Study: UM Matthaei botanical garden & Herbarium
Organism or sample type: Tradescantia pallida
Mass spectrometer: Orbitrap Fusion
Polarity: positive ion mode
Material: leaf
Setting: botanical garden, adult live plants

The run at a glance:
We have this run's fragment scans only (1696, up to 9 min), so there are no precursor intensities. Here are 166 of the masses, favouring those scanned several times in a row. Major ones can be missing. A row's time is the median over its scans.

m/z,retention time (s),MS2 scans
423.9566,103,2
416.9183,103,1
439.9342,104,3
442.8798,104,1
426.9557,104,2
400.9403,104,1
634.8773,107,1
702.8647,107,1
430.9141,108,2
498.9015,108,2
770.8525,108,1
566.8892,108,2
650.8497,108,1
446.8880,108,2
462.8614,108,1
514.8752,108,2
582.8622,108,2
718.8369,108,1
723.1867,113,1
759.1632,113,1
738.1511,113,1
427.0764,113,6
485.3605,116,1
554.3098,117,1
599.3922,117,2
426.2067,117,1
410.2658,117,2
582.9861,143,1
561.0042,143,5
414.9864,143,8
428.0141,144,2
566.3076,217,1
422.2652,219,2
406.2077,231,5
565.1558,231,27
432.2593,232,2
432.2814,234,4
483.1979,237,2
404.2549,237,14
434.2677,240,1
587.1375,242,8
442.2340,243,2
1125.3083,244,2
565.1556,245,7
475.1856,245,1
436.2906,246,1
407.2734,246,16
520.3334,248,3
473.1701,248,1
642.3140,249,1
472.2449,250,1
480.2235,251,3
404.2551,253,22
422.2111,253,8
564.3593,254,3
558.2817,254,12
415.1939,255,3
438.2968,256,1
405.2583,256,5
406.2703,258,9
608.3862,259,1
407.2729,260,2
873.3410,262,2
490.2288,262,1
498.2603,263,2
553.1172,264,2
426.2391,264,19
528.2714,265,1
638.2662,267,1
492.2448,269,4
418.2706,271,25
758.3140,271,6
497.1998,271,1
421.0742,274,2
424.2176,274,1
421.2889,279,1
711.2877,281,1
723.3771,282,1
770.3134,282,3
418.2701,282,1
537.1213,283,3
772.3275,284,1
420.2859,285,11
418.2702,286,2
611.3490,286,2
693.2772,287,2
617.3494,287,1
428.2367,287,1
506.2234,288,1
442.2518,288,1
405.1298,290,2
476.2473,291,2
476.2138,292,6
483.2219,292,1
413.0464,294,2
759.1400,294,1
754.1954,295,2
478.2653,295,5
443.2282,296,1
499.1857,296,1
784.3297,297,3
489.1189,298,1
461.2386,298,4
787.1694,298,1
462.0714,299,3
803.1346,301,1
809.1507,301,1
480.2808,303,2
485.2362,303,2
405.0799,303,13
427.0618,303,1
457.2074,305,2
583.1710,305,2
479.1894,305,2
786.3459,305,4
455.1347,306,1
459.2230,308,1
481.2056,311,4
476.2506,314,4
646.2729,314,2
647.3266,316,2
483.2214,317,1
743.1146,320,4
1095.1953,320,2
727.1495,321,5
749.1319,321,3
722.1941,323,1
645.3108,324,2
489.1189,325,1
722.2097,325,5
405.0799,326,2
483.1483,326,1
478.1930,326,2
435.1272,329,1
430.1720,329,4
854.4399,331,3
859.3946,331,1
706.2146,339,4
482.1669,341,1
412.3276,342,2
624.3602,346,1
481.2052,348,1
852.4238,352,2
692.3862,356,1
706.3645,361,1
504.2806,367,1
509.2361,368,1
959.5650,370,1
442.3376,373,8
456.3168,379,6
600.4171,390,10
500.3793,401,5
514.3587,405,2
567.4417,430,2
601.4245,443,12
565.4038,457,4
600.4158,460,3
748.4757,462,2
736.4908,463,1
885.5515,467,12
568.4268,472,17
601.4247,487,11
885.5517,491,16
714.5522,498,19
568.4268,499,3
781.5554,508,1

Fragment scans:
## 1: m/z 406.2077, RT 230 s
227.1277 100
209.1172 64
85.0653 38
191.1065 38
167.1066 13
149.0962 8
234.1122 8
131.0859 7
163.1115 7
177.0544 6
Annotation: Neutral formula C18H28O9 ([M+NH4]+); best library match 12:4+3O fatty acyl hexoside, SMILES O=C(O)CC1CCC(=O)C1CC=CCCOC1OC(CO)C(O)C(O)C1O. A positional isomer or stereoisomer could give the same spectrum. Class: Lipids and lipid-like molecules > Fatty Acyls.
Peaks: 227.1277 = C12H19O4+ | 209.1172 = C12H17O3+ | 191.1065 = C12H15O2+ | 167.1066 = C10H15O2+ | 163.1115 = C11H15O+ | 149.0962 = C10H13O+ | 131.0859 = C10H11+ | 85.0653 = C5H9O+

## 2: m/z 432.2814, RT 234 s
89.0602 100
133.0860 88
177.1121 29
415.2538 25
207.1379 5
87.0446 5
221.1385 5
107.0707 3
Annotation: Likely Nonaethylene glycol, OCCOCCOCCOCCOCCOCCOCCOCCOCCO (C18H38O10, [M+NH4]+). Confidence 0.88.
Possible structures for C18H38O10 [M+NH4]+ (probability): Nonaethylene glycol, OCCOCCOCCOCCOCCOCCOCCOCCOCCO: 0.88 | not listed: 0.12
Peaks: 415.2538 = C18H39O10+ (loss of NH3) | 221.1385 = C10H21O5+ | 207.1379 = C13H19O2+ | 177.1121 = C8H17O4+ | 133.0860 = C6H13O3+ | 89.0602 = C4H9O2+ | 87.0446 = C4H7O2+

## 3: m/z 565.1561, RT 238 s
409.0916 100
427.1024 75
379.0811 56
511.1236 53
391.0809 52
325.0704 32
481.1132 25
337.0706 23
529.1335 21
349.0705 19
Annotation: Putatively Isoschaftoside (C26H28O14, [M+H]+): O=c1cc(-c2ccc(O)cc2)oc2c(C3OC(CO)C(O)C(O)C3O)c(O)c(C3OCC(O)C(O)C3O)c(O)c12 Alternative with the same formula: Schaftoside (O=c1cc(-c2ccc(O)cc2)oc2c(C3OCC(O)C(O)C3O)c(O)c(C3OC(CO)C(O)C(O)C3O)c(O)c12).
Peaks: 529.1335 = C26H25O12+ (loss of 2 H2O) | 511.1236 = C26H23O11+ (loss of 3 H2O) | 481.1132 = C25H21O10+ | 427.1024 = C22H19O9+ | 337.0706 = C19H13O6+ | 325.0704 = C18H13O6+

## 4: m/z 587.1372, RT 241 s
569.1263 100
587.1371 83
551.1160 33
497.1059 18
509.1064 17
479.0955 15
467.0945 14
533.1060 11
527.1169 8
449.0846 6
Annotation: [M+Na]+ of C26H28O14. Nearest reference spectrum Schaftoside, O=c1cc(-c2ccc(O)cc2)oc2c(C3OCC(O)C(O)C3O)c(O)c(C3OC(CO)C(O)C(O)C3O)c(O)c12; the fit is partial, so an isomer is as likely. The spectrum does not separate it from Isoschaftoside (O=c1cc(-c2ccc(O)cc2)oc2c(C3OC(CO)C(O)C(O)C3O)c(O)c(C3OCC(O)C(O)C3O)c(O)c12). Class: Phenylpropanoids and polyketides > Flavonoids.
Peaks: 587.1371 = C26H28NaO14+ precursor | 569.1263 = C26H26NaO13+ (loss of H2O) | 527.1169 = C24H24NaO12+ (loss of C2H4O2) | 509.1064 = C24H22NaO11+ (loss of C2H6O3) | 497.1059 = C23H22NaO11+ (loss of C3H6O3) | 479.0955 = C23H20NaO10+ | 467.0945 = C22H20NaO10+ | 449.0846 = C22H18NaO9+

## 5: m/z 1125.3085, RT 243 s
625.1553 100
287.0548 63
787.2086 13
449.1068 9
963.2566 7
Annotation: [M]+ of C53H57O27; a weak lead is Peonidin-3-caffeoyl-feruloyl sophoroside-5-glucoside, COc1cc(C=CC(=O)OCC2OC(OC3C(Oc4cc5c(OC6OC(CO)C(O)C(O)C6O)cc(O)cc5[o+]c4-c4ccc(O)c(OC)c4)OC(COC(=O)C=Cc4ccc(O)c(O)c4)C(O)C3O)C(O)C(O)C2O)ccc1O or something close to it. Confidence 0.53. Class: Flavonoids.
Peaks: 963.2566 = C47H47O22+ | 787.2086 = C37H39O19+ | 625.1553 = C31H29O14+ | 449.1068 = C21H21O11+ | 287.0548 = C15H11O6+

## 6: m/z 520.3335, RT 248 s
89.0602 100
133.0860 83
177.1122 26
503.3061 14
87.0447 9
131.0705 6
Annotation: Neutral formula C22H46O12 ([M+NH4]+); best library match undecaethylene glycol, SMILES C(CO)OCCOCCOCCOCCOCCOCCOCCOCCOCCOCCO. (Organooxygen compounds).
Peaks: 503.3061 = C22H47O12+ (loss of NH3) | 177.1122 = C8H17O4+ | 133.0860 = C6H13O3+ | 131.0705 = C6H11O3+ | 89.0602 = C4H9O2+ | 87.0447 = C4H7O2+

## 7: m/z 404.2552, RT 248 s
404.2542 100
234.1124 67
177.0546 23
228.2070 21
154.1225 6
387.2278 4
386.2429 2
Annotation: Likely formula C22H33N3O4 ([M+H]+, ion C22H34N3O4+). Confidence 0.99.
Possible structures for C22H33N3O4 [M+H]+ (probability): CC=C(C)C(=O)NCCCCNCCCNC(=O)C=Cc1ccc(O)c(OC)c1 (in silico): 0.13 | not listed: 0.87
Peaks: 404.2542 = C22H34N3O4+ precursor | 387.2278 = C22H31N2O4+ (loss of NH3) | 234.1124 = C13H16NO3+ | 228.2070 = C12H26N3O+ | 177.0546 = C10H9O3+ | 154.1225 = C9H16NO+

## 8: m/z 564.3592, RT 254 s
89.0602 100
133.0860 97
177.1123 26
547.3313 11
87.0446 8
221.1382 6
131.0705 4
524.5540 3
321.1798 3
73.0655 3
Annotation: C24H50O13, seen as [M+NH4]+. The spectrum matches dodecaethylene glycol, OCCOCCOCCOCCOCCOCCOCCOCCOCCOCCOCCOCCO (MSI level 2).
Peaks: 547.3313 = C24H51O13+ (loss of NH3) | 221.1382 = C10H21O5+ | 177.1123 = C8H17O4+ | 133.0860 = C6H13O3+ | 131.0705 = C6H11O3+ | 89.0602 = C4H9O2+ | 87.0446 = C4H7O2+ | 73.0655 = C4H9O+

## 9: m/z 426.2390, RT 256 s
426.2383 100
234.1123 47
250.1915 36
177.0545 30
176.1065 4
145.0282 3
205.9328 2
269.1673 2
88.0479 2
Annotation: Likely formula C24H31N3O4 ([M+H]+, ion C24H32N3O4+). Confidence 0.97.
Possible structures for C24H31N3O4 [M+H]+ (probability): COc1cc(C=CC(=O)NCCCNCCCCNC(=O)c2ccccc2)ccc1O (in silico): 0.15 | COc1cc(C=CC(=O)N(CCCN)CCCCNC(=O)c2ccccc2)ccc1O (in silico): 0.03 | not listed: 0.82
Peaks: 426.2383 = C24H32N3O4+ precursor | 250.1915 = C14H24N3O+ | 234.1123 = C13H16NO3+ | 177.0545 = C10H9O3+ | 176.1065 = C11H14NO+ | 145.0282 = C9H5O2+

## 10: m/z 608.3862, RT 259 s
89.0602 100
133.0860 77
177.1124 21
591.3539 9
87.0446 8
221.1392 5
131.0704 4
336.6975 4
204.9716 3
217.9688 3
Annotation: Level 3: C26H54O14 | [M+NH4]+ | HO-PEG13-OH or isomer | OCCOCCOCCOCCOCCOCCOCCOCCOCCOCCOCCOCCOCCO.
Peaks: 221.1392 = C10H21O5+ | 177.1124 = C8H17O4+ | 133.0860 = C6H13O3+ | 89.0602 = C4H9O2+ | 87.0446 = C4H7O2+

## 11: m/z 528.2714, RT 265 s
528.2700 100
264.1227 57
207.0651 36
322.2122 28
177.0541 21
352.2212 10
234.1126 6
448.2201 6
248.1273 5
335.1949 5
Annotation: [M+H]+ of C28H37N3O7; a weak lead is COc1cc(C=CC(=O)N(CCCCN)CCCNC(=O)C=Cc2cc(OC)c(O)c(OC)c2)ccc1O or something close to it. Confidence 0.53.
Possible structures for C28H37N3O7 [M+H]+ (probability): COc1cc(C=CC(=O)N(CCCCN)CCCNC(=O)C=Cc2cc(OC)c(O)c(OC)c2)ccc1O: 0.24 | COc1cc(C=CC(=O)NCCCCNCCCNC(=O)C=Cc2cc(OC)c(O)c(OC)c2)ccc1O: 0.14 | COc1cc(C=CC(=O)NCCCCN(CCCN)C(=O)C=Cc2cc(OC)c(O)c(OC)c2)ccc1O: 0.09 | COc1cc(C=CC(=O)NCCCNCCCCNC(=O)C=Cc2cc(OC)c(O)c(OC)c2)ccc1O: 0.06 | COc1cc(C=CC(=O)NCCCN(CCCCN)C(=O)C=Cc2cc(OC)c(O)c(OC)c2)ccc1O: 0.06 | not listed: 0.41
Peaks: 528.2700 = C28H38N3O7+ precursor | 322.2122 = C17H28N3O3+ | 264.1227 = C14H18NO4+ | 234.1126 = C13H16NO3+ | 207.0651 = C11H11O4+ | 177.0541 = C10H9O3+

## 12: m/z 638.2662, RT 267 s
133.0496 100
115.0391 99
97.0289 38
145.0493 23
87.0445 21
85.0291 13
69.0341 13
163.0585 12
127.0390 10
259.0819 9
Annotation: [M+NH4]+ of C27H40O16; a weak lead is C=CCc1ccc(OC2OC(COC3OCC(O)C(O)C3O)C(O)C(O)C2OC2OC(CO)C(O)C(O)C2O)c(OC)c1 or something close to it. Confidence 0.52.
Possible structures for C27H40O16 [M+NH4]+ (probability): C=CCc1ccc(OC2OC(COC3OCC(O)C(O)C3O)C(O)C(O)C2OC2OC(CO)C(O)C(O)C2O)c(OC)c1: 0.22 | not listed: 0.78
Peaks: 259.0819 = C11H15O7+ | 145.0493 = C6H9O4+ | 133.0496 = C5H9O4+ | 127.0390 = C6H7O3+ | 115.0391 = C5H7O3+ | 97.0289 = C5H5O2+ | 87.0445 = C4H7O2+ | 85.0291 = C4H5O2+ | 69.0341 = C4H5O+

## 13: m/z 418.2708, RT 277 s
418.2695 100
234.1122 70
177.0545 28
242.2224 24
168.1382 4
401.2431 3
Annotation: Likely formula C23H35N3O4 ([M+H]+, ion C23H36N3O4+). Confidence 0.98. Class: Phenols.
Possible structures for C23H35N3O4 [M+H]+ (probability): COc1cc(C=CC(=O)NCCCNCCCCNC(=O)C2CCCC2)ccc1O (in silico): 0.13 | C=CCCCC(=O)NCCCCNCCCNC(=O)C=Cc1ccc(O)c(OC)c1 (in silico): 0.03 | not listed: 0.84
Peaks: 418.2695 = C23H36N3O4+ precursor | 401.2431 = C23H33N2O4+ (loss of NH3) | 242.2224 = C13H28N3O+ | 234.1122 = C13H16NO3+ | 177.0545 = C10H9O3+ | 168.1382 = C10H18NO+

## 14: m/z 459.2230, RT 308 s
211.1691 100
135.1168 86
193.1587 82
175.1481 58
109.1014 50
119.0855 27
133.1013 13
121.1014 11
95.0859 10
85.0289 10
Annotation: [M+H]+ of C22H34O10; a weak lead is CC1=CC(=O)CC(C)(C)C1CCC(C)OC1OC(COC(=O)CC(=O)O)C(O)C(O)C1O or something close to it. Confidence 0.70. Class: Fatty Acyls.
Peaks: 211.1691 = C13H23O2+ | 193.1587 = C13H21O+ | 175.1481 = C13H19+ | 135.1168 = C10H15+ | 133.1013 = C10H13+ | 121.1014 = C9H13+ | 119.0855 = C9H11+ | 109.1014 = C8H13+ | 95.0859 = C7H11+ | 85.0289 = C4H5O2+

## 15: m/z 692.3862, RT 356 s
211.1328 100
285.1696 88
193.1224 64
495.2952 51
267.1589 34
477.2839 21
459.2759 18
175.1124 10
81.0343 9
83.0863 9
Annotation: Probably MGDG 24:4;O4, C33H54O14, as [M+NH4]+. Confidence 0.80.
Peaks: 495.2952 = C27H43O8+ | 285.1696 = C15H25O5+ | 267.1589 = C15H23O4+ | 211.1328 = C12H19O3+ | 193.1224 = C12H17O2+ | 175.1124 = C12H15O+ | 83.0863 = C6H11+ | 81.0343 = C5H5O+

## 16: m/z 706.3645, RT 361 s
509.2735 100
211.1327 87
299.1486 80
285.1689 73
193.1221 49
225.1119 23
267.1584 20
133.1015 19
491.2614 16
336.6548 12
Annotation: Tentatively the lipid MGDG 24:5;O5 (C33H52O15, [M+NH4]+). Confidence 0.65.
Peaks: 509.2735 = C27H41O9+ | 299.1486 = C15H23O6+ | 285.1689 = C15H25O5+ | 225.1119 = C12H17O4+ | 211.1327 = C12H19O3+ | 193.1221 = C12H17O2+ | 133.1015 = C10H13+

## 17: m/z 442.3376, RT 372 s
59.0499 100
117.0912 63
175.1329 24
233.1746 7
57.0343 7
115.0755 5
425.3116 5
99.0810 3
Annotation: Likely PPG (7), CC(O)COC(C)COC(C)COC(C)COC(C)COC(C)COC(C)CO (C21H44O8, [M+NH4]+). Confidence 0.86. Class: Organooxygen compounds.
Possible structures for C21H44O8 [M+NH4]+ (probability): PPG (7), CC(O)COC(C)COC(C)COC(C)COC(C)COC(C)COC(C)CO: 0.86 | CC(O)COCC(C)OCC(C)OCC(C)OCC(C)OCC(C)OCC(C)O: 0.03 | not listed: 0.11
Peaks: 425.3116 = C21H45O8+ (loss of NH3) | 233.1746 = C12H25O4+ | 175.1329 = C9H19O3+ | 117.0912 = C6H13O2+ | 115.0755 = C6H11O2+ | 59.0499 = C3H7O+ | 57.0343 = C3H5O+

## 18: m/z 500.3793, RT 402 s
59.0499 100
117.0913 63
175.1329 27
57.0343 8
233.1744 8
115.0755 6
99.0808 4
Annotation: Likely PPG (8), CC(O)COC(C)COC(C)COC(C)COC(C)COC(C)COC(C)COC(C)CO (C24H50O9, [M+NH4]+). Confidence 0.72. Class: Organooxygen compounds.
Possible structures for C24H50O9 [M+NH4]+ (probability): PPG (8), CC(O)COC(C)COC(C)COC(C)COC(C)COC(C)COC(C)COC(C)CO: 0.72 | CC(O)COC(C)COC(C)COC(C)COCC(C)OCC(C)OCC(C)OCC(C)O: 0.06 | not listed: 0.22
Peaks: 233.1744 = C12H25O4+ | 175.1329 = C9H19O3+ | 117.0913 = C6H13O2+ | 115.0755 = C6H11O2+ | 59.0499 = C3H7O+ | 57.0343 = C3H5O+

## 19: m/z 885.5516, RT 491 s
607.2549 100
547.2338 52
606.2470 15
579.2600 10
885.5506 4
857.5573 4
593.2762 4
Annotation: [M+H]+ of C55H72N4O6; a weak lead is Pheophytin-b, C=Cc1c(C)c2cc3nc(c4c5[nH]c(cc6nc(cc1[nH]2)C(C=O)=C6CC)c(C)c5C(=O)C4C(=O)OC)C(CCC(=O)OCC=C(C)CCCC(C)CCCC(C)CCCC(C)C)C3C or something close to it. Confidence 0.67. Class: Tetrapyrroles and derivatives.
Peaks: 885.5506 = C55H73N4O6+ precursor | 857.5573 = C54H73N4O5+ (loss of CO) | 607.2549 = C35H35N4O6+ | 606.2470 = C35H34N4O6+• | 579.2600 = C34H35N4O5+ | 547.2338 = C33H31N4O4+

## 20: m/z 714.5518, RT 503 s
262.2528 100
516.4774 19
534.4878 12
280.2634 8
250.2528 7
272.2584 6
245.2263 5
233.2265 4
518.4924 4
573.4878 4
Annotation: Tentatively the lipid HexCer 34:2;O3 (C40H75NO9, [M+H]+). Confidence 0.63.
Peaks: 534.4878 = C34H64NO3+ | 518.4924 = C34H64NO2+ | 516.4774 = C34H62NO2+ | 280.2634 = C18H34NO+ | 272.2584 = C16H34NO2+ | 262.2528 = C18H32N+ | 250.2528 = C17H32N+ | 245.2263 = C18H29+ | 233.2265 = C17H29+

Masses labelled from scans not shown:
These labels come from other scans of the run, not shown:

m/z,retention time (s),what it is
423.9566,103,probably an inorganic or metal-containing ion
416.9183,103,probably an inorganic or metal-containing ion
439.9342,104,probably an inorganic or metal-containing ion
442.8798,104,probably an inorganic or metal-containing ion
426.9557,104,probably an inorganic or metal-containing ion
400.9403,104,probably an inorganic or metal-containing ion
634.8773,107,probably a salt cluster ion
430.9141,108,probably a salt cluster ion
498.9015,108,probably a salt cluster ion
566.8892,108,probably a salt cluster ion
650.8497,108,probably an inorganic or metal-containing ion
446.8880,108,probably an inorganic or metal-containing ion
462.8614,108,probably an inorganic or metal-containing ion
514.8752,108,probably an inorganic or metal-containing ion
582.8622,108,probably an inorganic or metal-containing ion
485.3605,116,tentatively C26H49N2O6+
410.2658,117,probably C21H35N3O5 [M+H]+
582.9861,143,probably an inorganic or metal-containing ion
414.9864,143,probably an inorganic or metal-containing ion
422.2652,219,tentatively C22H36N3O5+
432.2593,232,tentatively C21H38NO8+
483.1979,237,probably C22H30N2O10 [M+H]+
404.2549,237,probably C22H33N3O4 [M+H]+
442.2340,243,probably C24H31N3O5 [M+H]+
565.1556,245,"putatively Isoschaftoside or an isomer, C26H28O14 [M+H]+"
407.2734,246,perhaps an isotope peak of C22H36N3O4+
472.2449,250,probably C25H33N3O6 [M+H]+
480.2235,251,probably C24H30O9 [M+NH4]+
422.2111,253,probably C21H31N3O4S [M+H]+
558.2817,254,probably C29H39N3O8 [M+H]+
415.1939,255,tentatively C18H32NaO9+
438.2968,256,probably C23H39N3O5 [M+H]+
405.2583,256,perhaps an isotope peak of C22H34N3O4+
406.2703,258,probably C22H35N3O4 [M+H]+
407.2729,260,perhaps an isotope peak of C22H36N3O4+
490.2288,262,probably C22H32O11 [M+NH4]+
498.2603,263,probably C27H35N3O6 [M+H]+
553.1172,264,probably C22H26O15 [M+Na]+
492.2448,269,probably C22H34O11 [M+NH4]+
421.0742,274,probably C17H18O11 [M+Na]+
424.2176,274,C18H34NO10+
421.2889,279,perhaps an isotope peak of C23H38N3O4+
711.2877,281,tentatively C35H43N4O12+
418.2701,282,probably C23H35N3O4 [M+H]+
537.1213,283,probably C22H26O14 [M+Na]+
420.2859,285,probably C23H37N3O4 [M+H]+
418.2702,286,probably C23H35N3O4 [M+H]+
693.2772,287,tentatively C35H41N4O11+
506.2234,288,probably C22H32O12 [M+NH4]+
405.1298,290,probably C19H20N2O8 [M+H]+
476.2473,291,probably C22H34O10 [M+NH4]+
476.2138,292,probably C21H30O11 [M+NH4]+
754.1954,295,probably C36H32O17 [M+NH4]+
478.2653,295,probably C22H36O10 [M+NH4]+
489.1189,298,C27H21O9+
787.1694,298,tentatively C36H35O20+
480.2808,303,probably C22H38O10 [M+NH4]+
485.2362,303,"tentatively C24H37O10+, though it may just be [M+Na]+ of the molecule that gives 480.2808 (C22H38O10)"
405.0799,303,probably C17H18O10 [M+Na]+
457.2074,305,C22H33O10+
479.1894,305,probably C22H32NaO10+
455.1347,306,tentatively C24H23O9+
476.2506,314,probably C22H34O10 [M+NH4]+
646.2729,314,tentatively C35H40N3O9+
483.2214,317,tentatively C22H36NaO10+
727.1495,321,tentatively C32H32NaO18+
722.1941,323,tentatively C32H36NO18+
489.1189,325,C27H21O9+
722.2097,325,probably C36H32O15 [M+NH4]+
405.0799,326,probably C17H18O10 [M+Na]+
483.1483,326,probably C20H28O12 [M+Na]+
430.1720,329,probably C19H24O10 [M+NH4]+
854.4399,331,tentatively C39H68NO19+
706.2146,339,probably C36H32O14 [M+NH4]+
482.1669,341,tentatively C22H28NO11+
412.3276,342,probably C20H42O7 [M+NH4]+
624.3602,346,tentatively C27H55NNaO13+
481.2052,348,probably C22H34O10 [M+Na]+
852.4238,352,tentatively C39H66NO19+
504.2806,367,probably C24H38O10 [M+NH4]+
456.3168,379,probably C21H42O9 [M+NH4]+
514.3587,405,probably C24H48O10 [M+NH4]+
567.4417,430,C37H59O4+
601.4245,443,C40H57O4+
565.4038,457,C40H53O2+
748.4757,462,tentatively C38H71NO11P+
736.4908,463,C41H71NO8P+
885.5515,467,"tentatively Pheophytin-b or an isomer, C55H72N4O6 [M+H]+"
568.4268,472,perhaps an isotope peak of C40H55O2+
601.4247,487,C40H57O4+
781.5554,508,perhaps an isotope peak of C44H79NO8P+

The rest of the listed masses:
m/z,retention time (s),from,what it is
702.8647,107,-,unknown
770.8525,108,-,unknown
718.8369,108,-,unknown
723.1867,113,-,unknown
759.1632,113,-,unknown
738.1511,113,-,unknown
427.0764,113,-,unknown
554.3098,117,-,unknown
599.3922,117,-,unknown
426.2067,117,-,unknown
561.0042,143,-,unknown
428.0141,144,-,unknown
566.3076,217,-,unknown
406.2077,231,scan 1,"putatively 12:4+3O fatty acyl hexoside or an isomer, C18H28O9 [M+NH4]+"
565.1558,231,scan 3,"putatively Isoschaftoside or an isomer, C26H28O14 [M+H]+"
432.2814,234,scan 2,"likely Nonaethylene glycol, C18H38O10 [M+NH4]+, usually a lab contaminant"
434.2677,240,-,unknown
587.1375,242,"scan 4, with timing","tentatively Schaftoside or an isomer, C26H28O14 [M+Na]+, though it may just be [M+Na]+ of the molecule that gives 565.1556 (putatively Isoschaftoside or an isomer)"
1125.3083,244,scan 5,"tentatively Peonidin-3-caffeoyl-feruloyl sophoroside-5-glucoside or an isomer, C53H57O27 [M]+"
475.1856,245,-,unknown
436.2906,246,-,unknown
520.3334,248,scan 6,"putatively undecaethylene glycol, C22H46O12 [M+NH4]+, usually a lab contaminant"
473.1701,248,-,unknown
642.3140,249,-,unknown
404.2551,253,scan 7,probably C22H33N3O4 [M+H]+
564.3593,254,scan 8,"putatively dodecaethylene glycol, C24H50O13 [M+NH4]+, usually a lab contaminant"
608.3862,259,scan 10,"tentatively HO-PEG13-OH or an isomer, C26H54O14 [M+NH4]+, usually a lab contaminant"
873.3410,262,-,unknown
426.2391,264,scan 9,probably C24H31N3O4 [M+H]+
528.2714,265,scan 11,"tentatively COc1cc(C=CC(=O)N(CCCCN)CCCNC(=O)C=Cc2cc(OC)c(O)c(OC)c2)ccc1O or an isomer, C28H37N3O7 [M+H]+"
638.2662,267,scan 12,"tentatively C=CCc1ccc(OC2OC(COC3OCC(O)C(O)C3O)C(O)C(O)C2OC2OC(CO)C(O)C(O)C2O)c(OC)c1 or an isomer, C27H40O16 [M+NH4]+"
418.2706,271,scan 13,probably C23H35N3O4 [M+H]+
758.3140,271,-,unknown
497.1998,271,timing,probably [M+Na]+ of the molecule that gives 492.2448 (C22H34O11)
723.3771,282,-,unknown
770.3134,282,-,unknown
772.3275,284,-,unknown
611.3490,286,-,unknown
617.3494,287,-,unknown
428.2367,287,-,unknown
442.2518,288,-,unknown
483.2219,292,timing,probably [M+Na]+ of the molecule that gives 478.2653 (C22H36O10)
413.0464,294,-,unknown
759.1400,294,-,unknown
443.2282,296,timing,probably [M+H-H2O]+ of the molecule that gives 478.2653 (C22H36O10)
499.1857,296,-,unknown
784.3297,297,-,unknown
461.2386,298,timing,probably [M+H]+ of the molecule that gives 478.2653 (C22H36O10)
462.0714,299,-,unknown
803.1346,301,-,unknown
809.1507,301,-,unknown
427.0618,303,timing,probably [M+2Na-H]+ of the molecule that gives 405.0799 (C17H18O10)
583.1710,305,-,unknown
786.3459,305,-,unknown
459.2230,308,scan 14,"tentatively CC1=CC(=O)CC(C)(C)C1CCC(C)OC1OC(COC(=O)CC(=O)O)C(O)C(O)C1O or an isomer, C22H34O10 [M+H]+"
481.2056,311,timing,probably [M+Na]+ of the molecule that gives 459.2230 (C22H34O10)
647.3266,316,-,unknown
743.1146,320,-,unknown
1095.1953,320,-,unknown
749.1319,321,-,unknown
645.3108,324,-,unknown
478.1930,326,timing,probably [M+NH4]+ of the molecule that gives 483.1483 (C20H28O12)
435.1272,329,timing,probably [M+Na]+ of the molecule that gives 430.1720 (C19H24O10)
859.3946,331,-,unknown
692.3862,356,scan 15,"likely MGDG 24:4;O4, C33H54O14 [M+NH4]+"
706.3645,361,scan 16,"tentatively MGDG 24:5;O5, C33H52O15 [M+NH4]+"
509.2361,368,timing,probably [M+Na]+ of the molecule that gives 504.2806 (C24H38O10)
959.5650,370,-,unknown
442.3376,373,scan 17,"likely PPG (7), C21H44O8 [M+NH4]+, usually a lab contaminant"
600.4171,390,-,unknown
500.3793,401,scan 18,"likely PPG (8), C24H50O9 [M+NH4]+, usually a lab contaminant"
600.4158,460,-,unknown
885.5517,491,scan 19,"tentatively Pheophytin-b or an isomer, C55H72N4O6 [M+H]+"
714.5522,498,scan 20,"tentatively HexCer 34:2;O3, C40H75NO9 [M+H]+"
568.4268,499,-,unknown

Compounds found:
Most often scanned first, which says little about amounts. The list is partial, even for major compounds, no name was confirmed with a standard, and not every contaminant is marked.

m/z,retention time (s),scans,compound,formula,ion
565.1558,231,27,putatively Isoschaftoside or an isomer,C26H28O14,[M+H]+
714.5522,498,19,tentatively HexCer 34:2;O3,C40H75NO9,[M+H]+
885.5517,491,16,tentatively Pheophytin-b or an isomer,C55H72N4O6,[M+H]+
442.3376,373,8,"likely PPG (7), usually a lab contaminant",C21H44O8,[M+NH4]+
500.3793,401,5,"likely PPG (8), usually a lab contaminant",C24H50O9,[M+NH4]+
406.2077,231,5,putatively 12:4+3O fatty acyl hexoside or an isomer,C18H28O9,[M+NH4]+
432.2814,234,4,"likely Nonaethylene glycol, usually a lab contaminant",C18H38O10,[M+NH4]+
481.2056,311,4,tentatively CC1=CC(=O)CC(C)(C)C1CCC(C)OC1OC(COC(=O)CC(=O)O)C(O)C(O)C1O or an isomer,C22H34O10,probably [M+Na]+
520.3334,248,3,"putatively undecaethylene glycol, usually a lab contaminant",C22H46O12,[M+NH4]+
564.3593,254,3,"putatively dodecaethylene glycol, usually a lab contaminant",C24H50O13,[M+NH4]+
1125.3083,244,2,tentatively Peonidin-3-caffeoyl-feruloyl sophoroside-5-glucoside or an isomer,C53H57O27,[M]+
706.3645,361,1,tentatively MGDG 24:5;O5,C33H52O15,[M+NH4]+
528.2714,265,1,tentatively COc1cc(C=CC(=O)N(CCCCN)CCCNC(=O)C=Cc2cc(OC)c(O)c(OC)c2)ccc1O or an isomer,C28H37N3O7,[M+H]+
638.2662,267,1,tentatively C=CCc1ccc(OC2OC(COC3OCC(O)C(O)C3O)C(O)C(O)C2OC2OC(CO)C(O)C(O)C2O)c(OC)c1 or an isomer,C27H40O16,[M+NH4]+
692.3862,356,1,likely MGDG 24:4;O4,C33H54O14,[M+NH4]+
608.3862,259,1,"tentatively HO-PEG13-OH or an isomer, usually a lab contaminant",C26H54O14,[M+NH4]+